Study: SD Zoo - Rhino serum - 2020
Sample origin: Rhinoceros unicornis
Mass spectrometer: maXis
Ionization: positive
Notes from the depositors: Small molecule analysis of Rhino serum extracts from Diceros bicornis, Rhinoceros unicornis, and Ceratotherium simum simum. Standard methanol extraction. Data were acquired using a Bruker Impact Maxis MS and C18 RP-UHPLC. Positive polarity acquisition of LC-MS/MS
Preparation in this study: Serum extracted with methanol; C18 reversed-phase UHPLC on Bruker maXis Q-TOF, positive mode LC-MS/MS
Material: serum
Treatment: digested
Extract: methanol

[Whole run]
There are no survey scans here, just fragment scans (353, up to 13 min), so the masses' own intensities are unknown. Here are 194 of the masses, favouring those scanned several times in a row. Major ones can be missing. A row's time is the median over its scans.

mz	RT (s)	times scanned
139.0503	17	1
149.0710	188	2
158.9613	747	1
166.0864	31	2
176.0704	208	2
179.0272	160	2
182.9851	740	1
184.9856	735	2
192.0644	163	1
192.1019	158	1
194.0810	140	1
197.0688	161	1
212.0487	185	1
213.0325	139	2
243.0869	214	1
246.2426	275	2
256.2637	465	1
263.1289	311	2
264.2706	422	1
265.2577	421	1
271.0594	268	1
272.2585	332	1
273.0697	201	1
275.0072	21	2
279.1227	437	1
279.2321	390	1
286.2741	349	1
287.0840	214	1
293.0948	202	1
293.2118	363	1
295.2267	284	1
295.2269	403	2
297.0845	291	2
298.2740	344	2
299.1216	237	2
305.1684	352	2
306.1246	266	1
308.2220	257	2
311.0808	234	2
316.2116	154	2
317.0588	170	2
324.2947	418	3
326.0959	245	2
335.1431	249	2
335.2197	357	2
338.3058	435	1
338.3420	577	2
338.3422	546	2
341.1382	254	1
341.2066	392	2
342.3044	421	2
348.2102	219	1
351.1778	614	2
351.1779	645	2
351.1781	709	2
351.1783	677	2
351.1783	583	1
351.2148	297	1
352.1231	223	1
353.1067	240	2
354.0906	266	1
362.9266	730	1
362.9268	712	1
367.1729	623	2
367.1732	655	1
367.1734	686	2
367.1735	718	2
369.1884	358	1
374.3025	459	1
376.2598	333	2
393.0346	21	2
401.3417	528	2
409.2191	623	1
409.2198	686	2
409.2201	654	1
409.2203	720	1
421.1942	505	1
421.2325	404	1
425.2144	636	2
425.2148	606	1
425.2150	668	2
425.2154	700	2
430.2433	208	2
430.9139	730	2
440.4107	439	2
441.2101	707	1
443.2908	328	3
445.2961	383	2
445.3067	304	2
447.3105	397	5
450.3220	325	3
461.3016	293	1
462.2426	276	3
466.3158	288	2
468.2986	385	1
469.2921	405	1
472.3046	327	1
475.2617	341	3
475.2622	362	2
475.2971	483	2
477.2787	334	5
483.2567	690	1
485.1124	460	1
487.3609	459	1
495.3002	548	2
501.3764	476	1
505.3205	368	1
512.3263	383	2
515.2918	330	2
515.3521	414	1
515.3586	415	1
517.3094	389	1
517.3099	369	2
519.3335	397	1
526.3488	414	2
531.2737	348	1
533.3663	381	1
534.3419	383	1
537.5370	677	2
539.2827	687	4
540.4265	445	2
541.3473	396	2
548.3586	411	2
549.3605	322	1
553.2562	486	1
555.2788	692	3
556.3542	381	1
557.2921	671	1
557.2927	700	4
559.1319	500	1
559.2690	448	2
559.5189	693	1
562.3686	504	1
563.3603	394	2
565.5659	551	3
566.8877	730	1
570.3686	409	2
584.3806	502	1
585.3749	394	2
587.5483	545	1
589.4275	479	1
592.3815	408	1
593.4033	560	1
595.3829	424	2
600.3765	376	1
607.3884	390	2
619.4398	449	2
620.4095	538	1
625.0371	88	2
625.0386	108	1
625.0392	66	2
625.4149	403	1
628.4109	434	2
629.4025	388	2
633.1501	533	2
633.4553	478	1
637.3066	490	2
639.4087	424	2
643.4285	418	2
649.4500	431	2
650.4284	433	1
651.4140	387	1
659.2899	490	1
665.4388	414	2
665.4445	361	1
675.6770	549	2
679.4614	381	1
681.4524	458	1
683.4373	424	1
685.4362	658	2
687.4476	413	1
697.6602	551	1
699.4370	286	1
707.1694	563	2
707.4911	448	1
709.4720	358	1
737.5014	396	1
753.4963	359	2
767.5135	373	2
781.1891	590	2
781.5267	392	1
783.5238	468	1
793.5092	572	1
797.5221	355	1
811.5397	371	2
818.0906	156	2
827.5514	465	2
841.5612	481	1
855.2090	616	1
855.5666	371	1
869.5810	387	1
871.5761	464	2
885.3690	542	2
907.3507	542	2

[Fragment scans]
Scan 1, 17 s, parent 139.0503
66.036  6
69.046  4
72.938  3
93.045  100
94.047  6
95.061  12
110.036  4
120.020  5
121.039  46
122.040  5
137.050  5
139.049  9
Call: [M+H]+ of Urocanic acid (C6H6N2O2); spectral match. O=C(O)C=Cc1c[nH]cn1. Compound class: Azoles.
Peak formulas, by exact mass: 93.045 C5H5N2+ (CH2O2 lost); 95.061 C5H7N2+ (CO2 lost); 121.039 C6H5N2O+ (H2O lost); 139.049 C6H7N2O2+ precursor

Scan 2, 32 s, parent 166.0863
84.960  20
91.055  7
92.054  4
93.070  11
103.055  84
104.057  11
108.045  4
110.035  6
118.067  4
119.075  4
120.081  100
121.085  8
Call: Phenylalanine, NC(Cc1ccccc1)C(=O)O; C9H11NO2, [M+H]+. No standard was run. Class: Carboxylic acids and derivatives.
Peak formulas, by exact mass: 91.055 C7H7+ benzyl/tropylium; 93.070 C7H9+ (C2H3NO2 lost); 103.055 C8H7+ (CH5NO2 lost); 120.081 C8H10N+ phenylalanine immonium
Candidates for C9H11NO2 [M+H]+, with the chance of each: 0.91 Phenylalanine, NC(Cc1ccccc1)C(=O)O; 0.09 none of these

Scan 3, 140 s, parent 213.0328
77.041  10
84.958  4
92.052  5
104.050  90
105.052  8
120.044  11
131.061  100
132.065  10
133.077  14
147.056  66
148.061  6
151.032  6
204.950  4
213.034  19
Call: C8H9N2O3S+; most likely C8H8N2O3S as [M+H]+. No structure assigned.
Peak formulas, by exact mass: 104.050 C7H6N+; 120.044 C7H6NO+ (CH3NO2S lost); 131.061 C8H7N2+ (H2O3S lost); 133.077 C8H9N2+ (SO3 lost); 147.056 C8H7N2O+ (H2O2S lost); 213.034 C8H9N2O3S+ precursor
Candidates for C8H8N2O3S [M+H]+, with the chance of each: 0.21 6-methyl-1H-benzimidazole-2-sulfonic acid, Cc1ccc2nc(S(=O)(=O)O)[nH]c2c1; 0.07 4-methyl-1H-benzimidazole-2-sulfonic acid, Cc1cccc2[nH]c(S(=O)(=O)O)nc12; 0.72 none of these

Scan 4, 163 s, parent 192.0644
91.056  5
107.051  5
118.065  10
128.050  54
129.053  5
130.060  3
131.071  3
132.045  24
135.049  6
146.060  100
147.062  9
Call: Likely (2-oxo-2,3-dihydro-1H-indol-3-yl)acetic acid, O=C(O)CC1C(O)=Nc2ccccc21 (C10H9NO3, [M+H]+). Class: Indoles and derivatives.
Peak formulas, by exact mass: 118.065 C8H8N+ (C2H2O3 lost); 128.050 C9H6N+ (CH2O2 + H2O lost); 132.045 C8H6NO+ (C2H4O2 lost); 146.060 C9H8NO+ (CH2O2 lost)
Candidates for C10H9NO3 [M+H]+, with the chance of each: 0.88 (2-oxo-2,3-dihydro-1H-indol-3-yl)acetic acid, O=C(O)CC1C(O)=Nc2ccccc21; 0.12 none of these

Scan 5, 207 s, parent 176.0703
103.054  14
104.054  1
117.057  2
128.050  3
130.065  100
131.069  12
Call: Likely Indole-3-acetic acid, O=C(O)Cc1c[nH]c2ccccc12 (C10H9NO2, [M+H]+). Class: Indoles and derivatives.
Peak formulas, by exact mass: 103.054 C8H7+ (C2H3NO2 lost); 130.065 C9H8N+ indolylmethyl (quinolinium)
Candidates for C10H9NO2 [M+H]+, with the chance of each: 0.71 Indole-3-acetic acid, O=C(O)Cc1c[nH]c2ccccc12; 0.29 none of these

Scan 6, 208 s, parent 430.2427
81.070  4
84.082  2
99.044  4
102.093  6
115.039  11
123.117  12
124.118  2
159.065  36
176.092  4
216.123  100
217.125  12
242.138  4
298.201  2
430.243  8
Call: Likely COC(=O)CCC(=O)OCCN1C(C)(C)CC(OC(=O)CCC(=O)OC)CC1(C)C (C21H35NO8, [M+H]+). Class: Carboxylic acids and derivatives.
Peak formulas, by exact mass: 115.039 C5H7O3+; 123.117 C9H15+; 159.065 C7H11O4+; 216.123 C10H18NO4+; 430.243 C21H36NO8+ precursor
Candidates for C21H35NO8 [M+H]+, with the chance of each: 0.78 COC(=O)CCC(=O)OCCN1C(C)(C)CC(OC(=O)CCC(=O)OC)CC1(C)C; 0.22 none of these

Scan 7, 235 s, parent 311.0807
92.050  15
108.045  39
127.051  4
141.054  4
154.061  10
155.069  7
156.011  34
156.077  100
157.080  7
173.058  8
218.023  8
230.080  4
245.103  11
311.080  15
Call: Likely Sulfadimethoxine, COc1cc(NS(=O)(=O)c2ccc(N)cc2)nc(OC)n1 (C12H14N4O4S, [M+H]+). Class: Benzene and substituted derivatives.
Peak formulas, by exact mass: 92.050 C6H6N+; 108.045 C6H6NO+; 154.061 C6H8N3O2+; 156.011 C6H6NO2S+; 156.077 C6H10N3O2+; 218.023 C6H8N3O4S+ (C6H7N lost); 245.103 C12H13N4O2+ (H2O2S lost); 311.080 C12H15N4O4S+ precursor
Candidates for C12H14N4O4S [M+H]+, with the chance of each: 0.79 Sulfadimethoxine, COc1cc(NS(=O)(=O)c2ccc(N)cc2)nc(OC)n1; 0.09 sulphamoprine, COc1cc(OC)nc(NS(=O)(=O)c2ccc(N)cc2)n1; 0.05 Sulfadoxine, COc1ncnc(NS(=O)(=O)c2ccc(N)cc2)c1OC; 0.07 none of these

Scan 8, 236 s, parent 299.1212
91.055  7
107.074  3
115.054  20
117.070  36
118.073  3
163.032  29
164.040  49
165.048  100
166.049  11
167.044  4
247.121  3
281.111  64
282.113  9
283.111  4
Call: Tentatively Cc1ccc2nc(SCC(C)(O)c3ccccc3)[nH]c2c1 (C17H18N2OS, [M+H]+). Class: Benzimidazoles.
Peak formulas, by exact mass: 91.055 C7H7+; 115.054 C9H7+; 117.070 C9H9+; 163.032 C8H7N2S+; 164.040 C8H8N2S+•; 165.048 C8H9N2S+; 281.111 C17H17N2S+ (H2O lost)
Candidates for C17H18N2OS [M+H]+, with the chance of each: 0.64 Cc1ccc2nc(SCC(C)(O)c3ccccc3)[nH]c2c1; 0.36 none of these

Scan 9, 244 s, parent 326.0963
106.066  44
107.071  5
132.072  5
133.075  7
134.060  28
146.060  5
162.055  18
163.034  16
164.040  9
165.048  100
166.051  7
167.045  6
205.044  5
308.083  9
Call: C17H16N3O2S+; most likely C17H15N3O2S as [M+H]+. No structure assigned.
Peak formulas, by exact mass: 106.066 C7H8N+; 134.060 C8H8NO+; 146.060 C9H8NO+; 162.055 C9H8NO2+; 165.048 C8H9N2S+; 205.044 C10H9N2OS+

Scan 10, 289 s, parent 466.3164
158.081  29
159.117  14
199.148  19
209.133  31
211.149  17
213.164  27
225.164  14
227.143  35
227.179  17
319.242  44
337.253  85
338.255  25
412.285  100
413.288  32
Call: [M+H]+, C26H43NO6, CC(CCC(=O)NCC(=O)O)C1CCC2C3C(O)CC4CC(O)CCC4(C)C3CC(O)C12C, glycocholic acid [level 2]. (Lipids and lipid-like molecules > Steroids and steroid derivatives).
Peak formulas, by exact mass: 158.081 C7H12NO3+; 159.117 C12H15+; 199.148 C15H19+; 209.133 C16H17+; 211.149 C16H19+; 213.164 C16H21+; 225.164 C17H21+; 227.143 C16H19O+; 227.179 C17H23+; 319.242 C24H31+; 337.253 C24H33O+; 412.285 C26H38NO3+ (3 H2O lost)

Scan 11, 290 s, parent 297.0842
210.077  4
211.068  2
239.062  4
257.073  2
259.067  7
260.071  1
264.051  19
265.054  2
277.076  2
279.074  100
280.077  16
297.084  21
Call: Neutral formula C14H11F3N2O2 ([M+H]+); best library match Flunixin, SMILES Cc1c(Nc2ncccc2C(=O)O)cccc1C(F)(F)F. Class: Benzenoids / Benzene and substituted derivatives.
Peak formulas, by exact mass: 264.051 C13H7F3N2O+•; 279.074 C14H10F3N2O+ (H2O lost); 297.084 C14H12F3N2O2+ precursor

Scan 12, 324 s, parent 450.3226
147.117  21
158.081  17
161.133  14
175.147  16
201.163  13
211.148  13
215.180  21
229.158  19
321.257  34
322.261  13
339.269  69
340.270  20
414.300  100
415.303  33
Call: [M+H]+, C26H43NO5, CC(CCC(=O)NCC(=O)O)C1CCC2C3CCC4CC(O)CCC4(C)C3CC(O)C12C, glycodeoxycholic acid [level 2]. Compound class: Lipids and lipid-like molecules > Steroids and steroid derivatives.
Peak formulas, by exact mass: 147.117 C11H15+; 158.081 C7H12NO3+; 161.133 C12H17+; 201.163 C15H21+; 211.148 C16H19+; 215.180 C16H23+; 339.269 C24H35O+; 414.300 C26H40NO3+ (2 H2O lost)

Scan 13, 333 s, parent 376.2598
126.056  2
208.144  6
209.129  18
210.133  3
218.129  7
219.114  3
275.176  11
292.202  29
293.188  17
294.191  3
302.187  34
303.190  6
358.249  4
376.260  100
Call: Likely CC(C)(C)C(=O)Nc1cc(NC(=O)C(C)(C)C)cc(NC(=O)C(C)(C)C)c1 (C21H33N3O3, [M+H]+). Class: Benzene and substituted derivatives.
Peak formulas, by exact mass: 126.056 C6H8NO2+; 208.144 C11H18N3O+; 209.129 C11H17N2O2+; 218.129 C12H16N3O+; 219.114 C12H15N2O2+; 275.176 C16H23N2O2+; 292.202 C16H26N3O2+ (C5H8O lost); 302.187 C17H24N3O2+ (C4H10O lost); 358.249 C21H32N3O2+ (H2O lost); 376.260 C21H34N3O3+ precursor
Candidates for C21H33N3O3 [M+H]+, with the chance of each: 0.71 CC(C)(C)C(=O)Nc1cc(NC(=O)C(C)(C)C)cc(NC(=O)C(C)(C)C)c1; 0.29 none of these

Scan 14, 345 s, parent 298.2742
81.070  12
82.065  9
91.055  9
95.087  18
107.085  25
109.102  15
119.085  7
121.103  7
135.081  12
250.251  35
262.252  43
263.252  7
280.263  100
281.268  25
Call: Tentatively the lipid SPB 18:2;O2 (C18H35NO2, [M+H]+). A better scan would help confirm this.
Peak formulas, by exact mass: 81.070 C6H9+; 82.065 C5H8N+; 91.055 C7H7+; 107.085 C8H11+; 109.102 C8H13+; 119.085 C9H11+; 135.081 C9H11O+; 280.263 C18H34NO+ (H2O lost)

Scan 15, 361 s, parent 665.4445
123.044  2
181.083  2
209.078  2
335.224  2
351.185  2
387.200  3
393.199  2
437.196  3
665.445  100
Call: Tentatively Paliperidone palmitate, CCCCCCCCCCCCCCCC(=O)OC1CCCn2c1nc(C)c(CCN1CCC(c3noc4cc(F)ccc34)CC1)c2=O or a related isomer (C39H57FN4O4, [M+H]+). A better scan would help confirm this.
Peak formulas, by exact mass: 387.200 C26H26FNO+•; 393.199 C24H26FN2O2+; 665.445 C39H58FN4O4+ precursor

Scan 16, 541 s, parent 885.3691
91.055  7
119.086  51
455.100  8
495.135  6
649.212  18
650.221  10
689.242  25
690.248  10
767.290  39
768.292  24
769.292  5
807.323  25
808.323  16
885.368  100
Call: Tentatively CC(C)(c1ccccc1)c1ccc(OP2(=O)OCC3(CO2)COP(=O)(Oc2ccc(C(C)(C)c4ccccc4)cc2C(C)(C)c2ccccc2)OC3)c(C(C)(C)c2ccccc2)c1 (C53H58O8P2, [M+H]+).
Peak formulas, by exact mass: 91.055 C7H7+; 119.086 C9H11+; 649.212 C35H39O8P2+; 689.242 C38H43O8P2+; 767.290 C44H49O8P2+; 768.292 C51H46O3P2+•; 807.323 C47H53O8P2+ (C6H6 lost); 885.368 C53H59O8P2+ precursor
Candidates for C53H58O8P2 [M+H]+, with the chance of each: 0.55 CC(C)(c1ccccc1)c1ccc(OP2(=O)OCC3(CO2)COP(=O)(Oc2ccc(C(C)(C)c4ccccc4)cc2C(C)(C)c2ccccc2)OC3)c(C(C)(C)c2ccccc2)c1; 0.45 none of these

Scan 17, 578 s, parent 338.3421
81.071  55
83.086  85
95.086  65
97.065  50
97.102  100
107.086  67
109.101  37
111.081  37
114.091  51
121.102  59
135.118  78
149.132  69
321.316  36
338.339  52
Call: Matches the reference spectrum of FA 22:1 amide: C22H43NO, ion [M+H]+. Belongs to fatty acid amide.
Peak formulas, by exact mass: 83.086 C6H11+; 95.086 C7H11+; 97.065 C6H9O+; 97.102 C7H13+; 107.086 C8H11+; 109.101 C8H13+; 111.081 C7H11O+; 114.091 C6H12NO+; 121.102 C9H13+; 135.118 C10H15+; 149.132 C11H17+; 321.316 C22H41O+ (NH3 lost); 338.339 C22H44NO+ precursor

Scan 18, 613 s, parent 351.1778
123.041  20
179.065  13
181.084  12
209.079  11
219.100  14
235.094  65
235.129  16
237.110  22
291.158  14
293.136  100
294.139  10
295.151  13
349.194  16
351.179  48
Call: C17H28NaO6+; most likely C17H28O6 as [M+Na]+. No structure assigned.
Peak formulas, by exact mass: 123.041 C5H8NaO2+; 181.084 C8H14NaO3+; 209.079 C9H14NaO4+; 219.100 C11H16NaO3+; 235.094 C11H16NaO4+; 237.110 C11H18NaO4+; 291.158 C15H24NaO4+ (C2H4O2 lost); 293.136 C14H22NaO5+ (C3H6O lost); 351.179 C17H28NaO6+ precursor

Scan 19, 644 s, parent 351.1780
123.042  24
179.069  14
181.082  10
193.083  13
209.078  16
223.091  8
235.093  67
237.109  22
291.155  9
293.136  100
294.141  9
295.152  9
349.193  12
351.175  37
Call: C17H28NaO6+; most likely C17H28O6 as [M+Na]+. No structure assigned. A better scan would help confirm this.
Peak formulas, by exact mass: 123.042 C5H8NaO2+; 179.069 C8H12NaO3+; 209.078 C9H14NaO4+; 293.136 C14H22NaO5+ (C3H6O lost); 295.152 C14H24NaO5+ (C3H4O lost); 351.175 C17H28NaO6+ precursor

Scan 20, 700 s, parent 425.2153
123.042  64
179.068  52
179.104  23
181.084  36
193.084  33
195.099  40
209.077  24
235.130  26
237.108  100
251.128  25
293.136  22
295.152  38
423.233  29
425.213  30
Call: C20H34NaO8+; most likely C20H34O8 as [M+Na]+. No structure assigned.
Peak formulas, by exact mass: 123.042 C5H8NaO2+; 179.068 C8H12NaO3+; 179.104 C9H16NaO2+; 181.084 C8H14NaO3+; 193.084 C9H14NaO3+; 195.099 C9H16NaO3+; 235.130 C12H20NaO3+; 251.128 C14H19O4+; 293.136 C14H22NaO5+; 295.152 C14H24NaO5+

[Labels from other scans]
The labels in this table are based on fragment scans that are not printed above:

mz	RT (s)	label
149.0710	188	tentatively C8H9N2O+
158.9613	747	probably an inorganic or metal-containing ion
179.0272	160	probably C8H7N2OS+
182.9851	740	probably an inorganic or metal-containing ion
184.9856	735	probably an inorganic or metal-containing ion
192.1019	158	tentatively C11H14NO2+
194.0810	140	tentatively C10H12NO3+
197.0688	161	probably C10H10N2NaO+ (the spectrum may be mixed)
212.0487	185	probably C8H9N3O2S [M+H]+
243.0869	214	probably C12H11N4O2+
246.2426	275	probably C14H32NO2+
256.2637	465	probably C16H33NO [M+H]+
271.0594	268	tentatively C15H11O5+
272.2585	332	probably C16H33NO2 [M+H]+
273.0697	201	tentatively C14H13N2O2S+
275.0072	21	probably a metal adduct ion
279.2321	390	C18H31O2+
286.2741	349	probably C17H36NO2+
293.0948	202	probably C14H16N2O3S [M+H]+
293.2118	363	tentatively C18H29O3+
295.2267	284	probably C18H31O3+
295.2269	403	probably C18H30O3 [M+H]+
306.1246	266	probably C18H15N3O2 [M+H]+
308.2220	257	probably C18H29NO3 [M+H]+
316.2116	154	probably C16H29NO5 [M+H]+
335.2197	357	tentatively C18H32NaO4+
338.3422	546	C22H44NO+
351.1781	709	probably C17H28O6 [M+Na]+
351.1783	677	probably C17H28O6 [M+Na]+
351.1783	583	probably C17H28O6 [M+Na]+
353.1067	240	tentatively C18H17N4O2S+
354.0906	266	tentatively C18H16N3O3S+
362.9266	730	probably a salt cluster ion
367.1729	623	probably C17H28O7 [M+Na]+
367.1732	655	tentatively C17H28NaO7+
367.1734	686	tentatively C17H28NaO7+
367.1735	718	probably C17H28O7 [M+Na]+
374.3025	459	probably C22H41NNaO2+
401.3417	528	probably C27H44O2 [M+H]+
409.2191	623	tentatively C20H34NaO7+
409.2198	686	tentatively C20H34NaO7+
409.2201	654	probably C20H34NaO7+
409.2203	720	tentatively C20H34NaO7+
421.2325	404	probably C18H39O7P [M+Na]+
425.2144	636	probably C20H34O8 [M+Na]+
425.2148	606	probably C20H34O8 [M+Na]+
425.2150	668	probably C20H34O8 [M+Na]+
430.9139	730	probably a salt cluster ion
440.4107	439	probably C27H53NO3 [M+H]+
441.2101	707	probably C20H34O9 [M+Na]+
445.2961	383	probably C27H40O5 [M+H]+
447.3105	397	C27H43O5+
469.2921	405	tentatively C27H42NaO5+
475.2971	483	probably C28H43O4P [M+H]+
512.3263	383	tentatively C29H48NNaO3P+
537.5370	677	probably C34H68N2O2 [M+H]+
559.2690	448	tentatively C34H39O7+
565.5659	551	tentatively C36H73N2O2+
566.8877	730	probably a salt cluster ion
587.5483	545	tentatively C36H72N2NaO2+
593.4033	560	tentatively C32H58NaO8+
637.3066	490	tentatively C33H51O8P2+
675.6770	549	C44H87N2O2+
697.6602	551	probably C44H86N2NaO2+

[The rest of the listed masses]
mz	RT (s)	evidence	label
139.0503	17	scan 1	putatively Urocanic acid, C6H6N2O2 [M+H]+
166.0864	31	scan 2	Phenylalanine, C9H11NO2 [M+H]+
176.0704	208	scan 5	likely Indole-3-acetic acid, C10H9NO2 [M+H]+
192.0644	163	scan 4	likely (2-oxo-2,3-dihydro-1H-indol-3-yl)acetic acid, C10H9NO3 [M+H]+
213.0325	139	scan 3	probably C8H8N2O3S [M+H]+
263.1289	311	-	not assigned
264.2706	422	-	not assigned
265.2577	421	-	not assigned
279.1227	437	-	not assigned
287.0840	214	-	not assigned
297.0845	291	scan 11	putatively Flunixin, C14H11F3N2O2 [M+H]+
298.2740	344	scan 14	tentatively SPB 18:2;O2, C18H35NO2 [M+H]+
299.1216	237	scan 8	tentatively Cc1ccc2nc(SCC(C)(O)c3ccccc3)[nH]c2c1, C17H18N2OS [M+H]+
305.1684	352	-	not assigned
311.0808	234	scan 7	likely Sulfadimethoxine, C12H14N4O4S [M+H]+, often an added standard
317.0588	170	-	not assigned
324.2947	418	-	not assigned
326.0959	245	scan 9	probably C17H15N3O2S [M+H]+
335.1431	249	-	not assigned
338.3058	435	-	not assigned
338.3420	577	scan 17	putatively FA 22:1 amide, C22H43NO [M+H]+, usually a lab contaminant
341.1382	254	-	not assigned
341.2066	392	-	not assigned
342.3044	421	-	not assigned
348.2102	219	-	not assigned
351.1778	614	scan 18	probably C17H28O6 [M+Na]+
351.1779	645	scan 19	probably C17H28O6 [M+Na]+
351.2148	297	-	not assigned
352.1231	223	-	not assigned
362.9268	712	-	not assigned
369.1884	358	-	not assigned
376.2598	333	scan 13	likely CC(C)(C)C(=O)Nc1cc(NC(=O)C(C)(C)C)cc(NC(=O)C(C)(C)C)c1, C21H33N3O3 [M+H]+, usually a lab contaminant
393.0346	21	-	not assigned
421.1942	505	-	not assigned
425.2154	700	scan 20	probably C20H34O8 [M+Na]+
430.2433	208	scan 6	likely COC(=O)CCC(=O)OCCN1C(C)(C)CC(OC(=O)CCC(=O)OC)CC1(C)C, C21H35NO8 [M+H]+, usually a lab contaminant
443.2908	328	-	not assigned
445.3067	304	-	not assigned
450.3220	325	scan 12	putatively glycodeoxycholic acid, C26H43NO5 [M+H]+
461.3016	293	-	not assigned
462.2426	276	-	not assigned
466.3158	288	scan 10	putatively glycocholic acid, C26H43NO6 [M+H]+
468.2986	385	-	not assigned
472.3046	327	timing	probably [M+Na]+ of the molecule that gives 450.3220 (putatively glycodeoxycholic acid)
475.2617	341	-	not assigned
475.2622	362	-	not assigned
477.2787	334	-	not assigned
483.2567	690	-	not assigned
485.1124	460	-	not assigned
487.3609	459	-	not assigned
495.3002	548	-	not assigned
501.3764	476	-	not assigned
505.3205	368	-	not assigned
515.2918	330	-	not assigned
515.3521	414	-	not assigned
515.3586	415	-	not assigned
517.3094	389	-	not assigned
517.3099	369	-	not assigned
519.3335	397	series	likely a PEG-type polymer or detergent, in a series with steps of C2H4O
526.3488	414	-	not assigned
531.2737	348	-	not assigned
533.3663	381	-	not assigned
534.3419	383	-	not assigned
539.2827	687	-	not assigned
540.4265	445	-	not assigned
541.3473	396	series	likely a PEG-type polymer or detergent, in a series with steps of C2H4O
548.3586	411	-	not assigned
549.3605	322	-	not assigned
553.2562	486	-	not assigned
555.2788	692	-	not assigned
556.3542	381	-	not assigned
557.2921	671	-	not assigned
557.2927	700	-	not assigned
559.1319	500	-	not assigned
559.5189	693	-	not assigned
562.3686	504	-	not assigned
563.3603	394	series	likely a PEG-type polymer or detergent, in a series with steps of C2H4O
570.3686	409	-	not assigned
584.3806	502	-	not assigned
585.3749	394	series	likely a PEG-type polymer or detergent, in a series with steps of C2H4O
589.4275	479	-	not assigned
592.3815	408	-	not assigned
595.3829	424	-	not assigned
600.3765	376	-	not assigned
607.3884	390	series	likely a PEG-type polymer or detergent, in a series with steps of C2H4O
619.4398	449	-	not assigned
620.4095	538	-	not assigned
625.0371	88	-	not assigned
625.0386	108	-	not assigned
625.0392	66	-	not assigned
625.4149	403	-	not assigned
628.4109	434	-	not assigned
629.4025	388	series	likely a PEG-type polymer or detergent, in a series with steps of C2H4O
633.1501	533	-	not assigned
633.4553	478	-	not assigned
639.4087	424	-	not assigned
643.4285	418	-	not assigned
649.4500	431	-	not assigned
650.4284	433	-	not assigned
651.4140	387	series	likely a PEG-type polymer or detergent, in a series with steps of C2H4O
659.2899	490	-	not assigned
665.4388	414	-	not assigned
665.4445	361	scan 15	tentatively Paliperidone palmitate or an isomer, C39H57FN4O4 [M+H]+
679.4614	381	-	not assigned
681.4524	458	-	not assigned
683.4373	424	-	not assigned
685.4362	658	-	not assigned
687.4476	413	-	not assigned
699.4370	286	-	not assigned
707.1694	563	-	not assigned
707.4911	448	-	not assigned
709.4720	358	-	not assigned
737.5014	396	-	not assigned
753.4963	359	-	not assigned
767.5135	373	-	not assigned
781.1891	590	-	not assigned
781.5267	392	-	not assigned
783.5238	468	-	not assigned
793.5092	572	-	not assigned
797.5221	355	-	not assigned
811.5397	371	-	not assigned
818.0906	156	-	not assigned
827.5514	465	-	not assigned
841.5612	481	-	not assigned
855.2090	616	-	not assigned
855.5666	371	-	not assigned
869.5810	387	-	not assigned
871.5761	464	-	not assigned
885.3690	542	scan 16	tentatively CC(C)(c1ccccc1)c1ccc(OP2(=O)OCC3(CO2)COP(=O)(Oc2ccc(C(C)(C)c4ccccc4)cc2C(C)(C)c2ccccc2)OC3)c(C(C)(C)c2ccccc2)c1, C53H58O8P2 [M+H]+, usually a lab contaminant
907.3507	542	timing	probably [M+Na]+ of the molecule that gives 885.3690 (C53H58O8P2), usually a lab contaminant

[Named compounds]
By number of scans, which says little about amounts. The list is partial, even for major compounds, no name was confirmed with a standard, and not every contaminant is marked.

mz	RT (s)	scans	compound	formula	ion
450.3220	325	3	putatively glycodeoxycholic acid	C26H43NO5	[M+H]+
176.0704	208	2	likely Indole-3-acetic acid	C10H9NO2	[M+H]+
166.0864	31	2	Phenylalanine	C9H11NO2	[M+H]+
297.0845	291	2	putatively Flunixin	C14H11F3N2O2	[M+H]+
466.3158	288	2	putatively glycocholic acid	C26H43NO6	[M+H]+
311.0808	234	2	likely Sulfadimethoxine, often an added standard	C12H14N4O4S	[M+H]+
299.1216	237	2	tentatively Cc1ccc2nc(SCC(C)(O)c3ccccc3)[nH]c2c1	C17H18N2OS	[M+H]+
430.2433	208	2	likely COC(=O)CCC(=O)OCCN1C(C)(C)CC(OC(=O)CCC(=O)OC)CC1(C)C, usually a lab contaminant	C21H35NO8	[M+H]+
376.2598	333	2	likely CC(C)(C)C(=O)Nc1cc(NC(=O)C(C)(C)C)cc(NC(=O)C(C)(C)C)c1, usually a lab contaminant	C21H33N3O3	[M+H]+
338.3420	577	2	putatively FA 22:1 amide, usually a lab contaminant	C22H43NO	[M+H]+
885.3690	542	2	tentatively CC(C)(c1ccccc1)c1ccc(OP2(=O)OCC3(CO2)COP(=O)(Oc2ccc(C(C)(C)c4ccccc4)cc2C(C)(C)c2ccccc2)OC3)c(C(C)(C)c2ccccc2)c1, usually a lab contaminant	C53H58O8P2	[M+H]+
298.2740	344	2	tentatively SPB 18:2;O2	C18H35NO2	[M+H]+
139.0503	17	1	putatively Urocanic acid	C6H6N2O2	[M+H]+
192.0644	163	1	likely (2-oxo-2,3-dihydro-1H-indol-3-yl)acetic acid	C10H9NO3	[M+H]+
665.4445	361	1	tentatively Paliperidone palmitate or an isomer	C39H57FN4O4	[M+H]+